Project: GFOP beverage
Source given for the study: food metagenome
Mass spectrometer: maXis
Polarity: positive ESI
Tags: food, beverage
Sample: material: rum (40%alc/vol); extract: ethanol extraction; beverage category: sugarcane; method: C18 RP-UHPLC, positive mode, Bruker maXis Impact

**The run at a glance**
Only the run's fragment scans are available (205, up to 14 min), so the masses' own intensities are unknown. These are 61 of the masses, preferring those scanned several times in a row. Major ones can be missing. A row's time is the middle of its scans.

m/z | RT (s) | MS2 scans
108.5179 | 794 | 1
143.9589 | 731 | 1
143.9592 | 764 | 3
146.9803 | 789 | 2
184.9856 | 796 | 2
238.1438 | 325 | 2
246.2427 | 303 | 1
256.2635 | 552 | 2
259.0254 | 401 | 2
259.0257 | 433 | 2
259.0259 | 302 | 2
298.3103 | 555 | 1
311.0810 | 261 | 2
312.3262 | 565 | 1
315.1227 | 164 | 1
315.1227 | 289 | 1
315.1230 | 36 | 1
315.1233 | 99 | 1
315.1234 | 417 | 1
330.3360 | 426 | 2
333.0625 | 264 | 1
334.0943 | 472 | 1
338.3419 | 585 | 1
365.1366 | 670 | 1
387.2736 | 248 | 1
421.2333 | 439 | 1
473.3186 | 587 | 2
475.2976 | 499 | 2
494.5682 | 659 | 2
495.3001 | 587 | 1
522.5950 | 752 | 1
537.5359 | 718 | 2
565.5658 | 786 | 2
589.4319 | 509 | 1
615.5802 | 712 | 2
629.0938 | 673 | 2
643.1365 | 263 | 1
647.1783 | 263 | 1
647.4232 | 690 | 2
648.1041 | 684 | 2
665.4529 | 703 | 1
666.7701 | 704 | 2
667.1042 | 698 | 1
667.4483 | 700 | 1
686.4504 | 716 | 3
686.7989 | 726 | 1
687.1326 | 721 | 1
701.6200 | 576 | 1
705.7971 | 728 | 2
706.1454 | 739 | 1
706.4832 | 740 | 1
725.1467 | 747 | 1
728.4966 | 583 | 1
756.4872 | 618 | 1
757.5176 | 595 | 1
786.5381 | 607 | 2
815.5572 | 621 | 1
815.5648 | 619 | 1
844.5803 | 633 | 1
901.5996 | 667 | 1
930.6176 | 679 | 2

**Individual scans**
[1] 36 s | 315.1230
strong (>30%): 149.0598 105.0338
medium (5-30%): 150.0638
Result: [M+H]+ of C18H18O5; probably Diethylene glycol dibenzoate, O=C(OCCOCCOC(=O)c1ccccc1)c1ccccc1 or a near isomer. (p = 0.89).
Structure candidates for C18H18O5 [M+H]+, most likely first: Diethylene glycol dibenzoate, O=C(OCCOCCOC(=O)c1ccccc1)c1ccccc1 42%; none of these 58%
Peaks: 105.0338: C7H5O+; 149.0598: C9H9O2+

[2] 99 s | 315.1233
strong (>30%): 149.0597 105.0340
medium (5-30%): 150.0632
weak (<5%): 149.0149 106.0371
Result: [M+H]+ of C18H18O5; probably Diethylene glycol dibenzoate, O=C(OCCOCCOC(=O)c1ccccc1)c1ccccc1 or a near isomer. (p = 0.89).
Structure candidates for C18H18O5 [M+H]+, most likely first: Diethylene glycol dibenzoate, O=C(OCCOCCOC(=O)c1ccccc1)c1ccccc1 42%; none of these 58%
Peaks: 105.0340: C7H5O+; 149.0597: C9H9O2+

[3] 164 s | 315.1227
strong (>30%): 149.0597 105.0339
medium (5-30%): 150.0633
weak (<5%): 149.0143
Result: [M+H]+ of C18H18O5; probably Diethylene glycol dibenzoate, O=C(OCCOCCOC(=O)c1ccccc1)c1ccccc1 or a near isomer. (p = 0.89).
Structure candidates for C18H18O5 [M+H]+, most likely first: Diethylene glycol dibenzoate, O=C(OCCOCCOC(=O)c1ccccc1)c1ccccc1 42%; none of these 58%
Peaks: 105.0339: C7H5O+; 149.0597: C9H9O2+

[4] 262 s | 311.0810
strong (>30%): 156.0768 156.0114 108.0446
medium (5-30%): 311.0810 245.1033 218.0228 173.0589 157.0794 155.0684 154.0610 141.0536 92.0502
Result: [M+H]+ of C12H14N4O4S, probably Sulfadimethoxine, COc1cc(NS(=O)(=O)c2ccc(N)cc2)nc(OC)n1. (p = 0.79).
Structure candidates for C12H14N4O4S [M+H]+, most likely first: Sulfadimethoxine, COc1cc(NS(=O)(=O)c2ccc(N)cc2)nc(OC)n1 79%; sulphamoprine, COc1cc(OC)nc(NS(=O)(=O)c2ccc(N)cc2)n1 9%; Sulfadoxine, COc1ncnc(NS(=O)(=O)c2ccc(N)cc2)c1OC 5%; none of these 7%
Peaks: 92.0502: C6H6N+ (piece *c1ccc(N)cc1); 108.0446: C6H6NO+; 154.0610: C6H8N3O2+ (piece *Nc1cc(OC)nc(OC)n1); 156.0114: C6H6NO2S+ (piece *S(=O)(=O)c1ccc(N)cc1); 156.0768: C6H10N3O2+ (piece *Nc1cc(OC)nc(OC)n1); 218.0228: C6H8N3O4S+ (piece *S(=O)(=O)Nc1cc(OC)nc(OC)n1); 245.1033: C12H13N4O2+; 311.0810: C12H15N4O4S+ (precursor)

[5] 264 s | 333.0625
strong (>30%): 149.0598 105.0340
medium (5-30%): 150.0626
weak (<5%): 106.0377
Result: Comes out with scan 4, and together they fit one molecule, C12H14N4O4S, as [M+H]+ there and [M+Na]+ here. [M+Na]+ of C12H14N4O4S, probably Sulfadimethoxine, COc1cc(NS(=O)(=O)c2ccc(N)cc2)nc(OC)n1. (p = 0.74). Likely class: Benzene and substituted derivatives. Another ion of the same compound would help confirm this.
Peaks: 105.0340: C7H5O+; 149.0598: C9H9O2+

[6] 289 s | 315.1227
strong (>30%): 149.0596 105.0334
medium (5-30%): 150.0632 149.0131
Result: [M+H]+ of C18H18O5; probably Diethylene glycol dibenzoate, O=C(OCCOCCOC(=O)c1ccccc1)c1ccccc1 or a near isomer. (p = 0.89).
Structure candidates for C18H18O5 [M+H]+, most likely first: Diethylene glycol dibenzoate, O=C(OCCOCCOC(=O)c1ccccc1)c1ccccc1 42%; none of these 58%
Peaks: 105.0334: C7H5O+; 149.0596: C9H9O2+

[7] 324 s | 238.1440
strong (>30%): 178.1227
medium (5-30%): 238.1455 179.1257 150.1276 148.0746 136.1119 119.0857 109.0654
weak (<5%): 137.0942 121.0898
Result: C13H20NO3+; most likely C13H19NO3 as [M+H]+. No structure assigned. (p = 0.85).
Peaks: 109.0654: C7H9O+; 119.0857: C9H11+; 136.1119: C9H14N+; 148.0746: C9H10NO+; 150.1276: C10H16N+; 178.1227: C11H16NO+; 238.1455: C13H20NO3+ (precursor)

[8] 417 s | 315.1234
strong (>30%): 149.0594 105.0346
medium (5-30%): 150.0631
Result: [M+H]+ of C18H18O5; probably Diethylene glycol dibenzoate, O=C(OCCOCCOC(=O)c1ccccc1)c1ccccc1 or a near isomer. (p = 0.89).
Structure candidates for C18H18O5 [M+H]+, most likely first: Diethylene glycol dibenzoate, O=C(OCCOCCOC(=O)c1ccccc1)c1ccccc1 42%; none of these 58%
Peaks: 105.0346: C7H5O+; 149.0594: C9H9O2+

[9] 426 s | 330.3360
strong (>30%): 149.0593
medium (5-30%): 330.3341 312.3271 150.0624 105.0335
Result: C20H44NO2+; most likely C20H40O2 as [M+NH4]+. No structure assigned.

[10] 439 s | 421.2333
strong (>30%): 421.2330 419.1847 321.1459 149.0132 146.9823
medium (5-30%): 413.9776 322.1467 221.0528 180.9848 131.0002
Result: [M+Na]+ of C18H39O7P, probably Tri(butoxyethyl)phosphate, CCCCOCCOP(=O)(OCCOCCCC)OCCOCCCC.

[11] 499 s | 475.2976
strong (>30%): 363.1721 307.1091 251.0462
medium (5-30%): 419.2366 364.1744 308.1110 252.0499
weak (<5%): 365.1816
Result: C28H44O4P+; most likely C28H43O4P as [M+H]+. No structure assigned. (p = 0.90). Likely class: Organic phosphoric acids and derivatives.
Peaks: 251.0462: C12H12O4P+; 307.1091: C16H20O4P+; 363.1721: C20H28O4P+; 419.2366: C24H36O4P+

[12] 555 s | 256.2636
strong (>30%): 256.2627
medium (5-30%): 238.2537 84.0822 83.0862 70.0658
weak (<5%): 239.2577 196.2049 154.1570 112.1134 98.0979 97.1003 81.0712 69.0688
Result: C16H34NO+; most likely C16H33NO as [M+H]+. No structure assigned. (p = 0.98).
Peaks: 69.0688: C5H9+; 70.0658: C4H8N+; 83.0862: C6H11+; 97.1003: C7H13+; 196.2049: C13H26N+; 238.2537: C16H32N+; 256.2627: C16H34NO+ (precursor)

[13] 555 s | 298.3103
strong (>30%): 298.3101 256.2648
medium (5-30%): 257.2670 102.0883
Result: C19H40NO+; most likely C19H39NO as [M+H]+. No structure assigned. (p = 0.99).
Structure candidates for C19H39NO [M+H]+, most likely first: Hexadecanoic acid propylamide, CCCCCCCCCCCCCCCC(=O)NCCC 15%; Palmitoylisopropylamide, CCCCCCCCCCCCCCCC(=O)NC(C)C 9%; none of these 76%
Peaks: 256.2648: C16H34NO+; 298.3101: C19H40NO+ (precursor)

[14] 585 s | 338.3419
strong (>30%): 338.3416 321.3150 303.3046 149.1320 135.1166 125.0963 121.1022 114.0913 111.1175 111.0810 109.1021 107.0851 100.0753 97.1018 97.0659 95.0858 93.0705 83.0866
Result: C22H43NO, seen as [M+H]+: FA 22:1 amide. The chain is known only by its carbons and double bonds.
Peaks: 83.0866: C6H11+; 93.0705: C7H9+; 95.0858: C7H11+; 97.0659: C6H9O+; 97.1018: C7H13+; 100.0753: C5H10NO+; 107.0851: C8H11+; 109.1021: C8H13+; 111.0810: C7H11O+; 111.1175: C8H15+; 114.0913: C6H12NO+; 121.1022: C9H13+; 125.0963: C8H13O+; 135.1166: C10H15+; 149.1320: C11H17+; 303.3046: C22H39+; 321.3150: C22H41O+; 338.3416: C22H44NO+ (precursor)

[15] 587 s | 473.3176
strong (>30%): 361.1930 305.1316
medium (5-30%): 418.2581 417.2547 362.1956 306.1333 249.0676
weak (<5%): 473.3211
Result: C29H46O3P+; most likely C29H45O3P as [M+H]+. No structure assigned. (p = 0.94).
Structure candidates for C29H45O3P [M+H]+, most likely first: CC(C)(C)c1ccc(OP(C)(=O)Oc2ccc(C(C)(C)C)cc2C(C)(C)C)c(C(C)(C)C)c1 25%; bis(2,4-ditert-butylphenyl) methyl phosphite, COP(Oc1ccc(C(C)(C)C)cc1C(C)(C)C)Oc1ccc(C(C)(C)C)cc1C(C)(C)C 14%; Cc1cc(C(C)(C)C)c(OP(O)Oc2ccc(C(C)(C)C)cc2C(C)(C)C)c(C(C)(C)C)c1 11%; none of these 50%
Peaks: 249.0676: C13H14O3P+; 305.1316: C17H22O3P+; 361.1930: C21H30O3P+; 417.2547: C25H38O3P+; 473.3211: C29H46O3P+ (precursor)

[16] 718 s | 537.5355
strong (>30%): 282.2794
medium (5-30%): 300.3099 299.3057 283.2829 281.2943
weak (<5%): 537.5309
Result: Tentatively N-[2-(hexadecanoylamino)ethyl]hexadecanamide, CCCCCCCCCCCCCCCC(=O)NCCNC(=O)CCCCCCCCCCCCCCC or a related isomer (C34H68N2O2, [M+H]+). (p = 0.68).
Peaks: 281.2943: C18H37N2+; 282.2794: C18H36NO+; 299.3057: C18H39N2O+; 537.5309: C34H69N2O2+ (precursor)

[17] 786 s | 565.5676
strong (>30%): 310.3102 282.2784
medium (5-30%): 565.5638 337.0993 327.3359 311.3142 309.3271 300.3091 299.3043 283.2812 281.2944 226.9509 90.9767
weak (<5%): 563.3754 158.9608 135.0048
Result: C36H73N2O2+; most likely C36H72N2O2 as [M+H]+. No structure assigned. (p = 0.98). Likely class: Fatty Acyls.
Structure candidates for C36H72N2O2 [M+H]+, most likely first: N-[2-(hexadecanoylamino)ethyl]octadecanamide, CCCCCCCCCCCCCCCCCC(=O)NCCNC(=O)CCCCCCCCCCCCCCC 60%; none of these 40%
Peaks: 281.2944: C18H37N2+; 282.2784: C18H36NO+; 299.3043: C18H39N2O+; 309.3271: C20H41N2+; 310.3102: C20H40NO+; 327.3359: C20H43N2O+; 565.5638: C36H73N2O2+ (precursor)

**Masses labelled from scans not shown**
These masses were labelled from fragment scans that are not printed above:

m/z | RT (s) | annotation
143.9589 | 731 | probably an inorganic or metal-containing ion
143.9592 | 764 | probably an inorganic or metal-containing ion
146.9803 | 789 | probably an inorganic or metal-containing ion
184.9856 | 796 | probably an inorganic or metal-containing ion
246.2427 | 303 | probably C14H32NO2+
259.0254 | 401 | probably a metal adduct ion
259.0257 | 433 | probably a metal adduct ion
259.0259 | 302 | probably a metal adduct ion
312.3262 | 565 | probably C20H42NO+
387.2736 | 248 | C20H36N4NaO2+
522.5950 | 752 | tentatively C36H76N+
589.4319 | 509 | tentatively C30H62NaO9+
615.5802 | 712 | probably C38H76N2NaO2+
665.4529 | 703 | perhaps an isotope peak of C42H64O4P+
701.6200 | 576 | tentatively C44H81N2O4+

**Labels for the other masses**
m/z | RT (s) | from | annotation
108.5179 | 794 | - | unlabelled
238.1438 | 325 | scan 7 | probably C13H19NO3 [M+H]+
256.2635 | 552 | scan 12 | probably C16H33NO [M+H]+
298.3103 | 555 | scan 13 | probably C19H39NO [M+H]+
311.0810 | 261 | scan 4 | likely Sulfadimethoxine, C12H14N4O4S [M+H]+, often an added standard
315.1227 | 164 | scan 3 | likely Diethylene glycol dibenzoate or an isomer, C18H18O5 [M+H]+, usually a lab contaminant
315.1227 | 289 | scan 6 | likely Diethylene glycol dibenzoate or an isomer, C18H18O5 [M+H]+, usually a lab contaminant
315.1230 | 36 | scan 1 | likely Diethylene glycol dibenzoate or an isomer, C18H18O5 [M+H]+, usually a lab contaminant
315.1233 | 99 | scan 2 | likely Diethylene glycol dibenzoate or an isomer, C18H18O5 [M+H]+, usually a lab contaminant
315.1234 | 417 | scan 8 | likely Diethylene glycol dibenzoate or an isomer, C18H18O5 [M+H]+, usually a lab contaminant
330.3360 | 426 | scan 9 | probably C20H40O2 [M+NH4]+
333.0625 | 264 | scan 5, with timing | probably [M+Na]+ of the molecule that gives 311.0810 (likely Sulfadimethoxine), often an added standard
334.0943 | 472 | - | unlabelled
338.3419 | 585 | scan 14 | putatively FA 22:1 amide, C22H43NO [M+H]+, usually a lab contaminant
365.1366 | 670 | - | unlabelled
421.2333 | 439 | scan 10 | likely Tri(butoxyethyl)phosphate, C18H39O7P [M+Na]+, usually a lab contaminant
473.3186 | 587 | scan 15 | probably C29H45O3P [M+H]+
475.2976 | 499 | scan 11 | probably C28H43O4P [M+H]+
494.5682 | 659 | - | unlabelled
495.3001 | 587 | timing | probably [M+Na]+ of the molecule that gives 473.3186 (C29H45O3P)
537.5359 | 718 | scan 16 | tentatively N-[2-(hexadecanoylamino)ethyl]hexadecanamide or an isomer, C34H68N2O2 [M+H]+, usually a lab contaminant
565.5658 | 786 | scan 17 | probably C36H72N2O2 [M+H]+
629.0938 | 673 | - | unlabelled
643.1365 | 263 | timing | probably [2M+Na]+ of the molecule that gives 311.0810 (likely Sulfadimethoxine), often an added standard
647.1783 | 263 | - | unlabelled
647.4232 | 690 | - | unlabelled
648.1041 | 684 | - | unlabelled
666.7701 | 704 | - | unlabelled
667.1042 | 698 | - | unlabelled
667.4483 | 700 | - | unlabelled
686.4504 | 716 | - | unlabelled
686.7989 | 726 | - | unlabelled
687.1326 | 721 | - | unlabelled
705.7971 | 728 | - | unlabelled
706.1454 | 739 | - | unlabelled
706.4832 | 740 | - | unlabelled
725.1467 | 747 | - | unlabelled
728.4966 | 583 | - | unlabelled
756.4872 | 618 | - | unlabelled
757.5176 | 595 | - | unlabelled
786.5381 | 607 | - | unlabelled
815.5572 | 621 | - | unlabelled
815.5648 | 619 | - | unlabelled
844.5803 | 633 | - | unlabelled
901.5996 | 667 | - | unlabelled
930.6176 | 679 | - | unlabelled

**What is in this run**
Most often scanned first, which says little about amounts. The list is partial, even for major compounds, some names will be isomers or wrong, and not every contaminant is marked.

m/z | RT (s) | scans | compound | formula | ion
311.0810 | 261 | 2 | likely Sulfadimethoxine, often an added standard | C12H14N4O4S | [M+H]+
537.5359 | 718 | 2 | tentatively N-[2-(hexadecanoylamino)ethyl]hexadecanamide or an isomer, usually a lab contaminant | C34H68N2O2 | [M+H]+
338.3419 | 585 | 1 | putatively FA 22:1 amide, usually a lab contaminant | C22H43NO | [M+H]+
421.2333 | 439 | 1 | likely Tri(butoxyethyl)phosphate, usually a lab contaminant | C18H39O7P | [M+Na]+
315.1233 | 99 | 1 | likely Diethylene glycol dibenzoate or an isomer, usually a lab contaminant | C18H18O5 | [M+H]+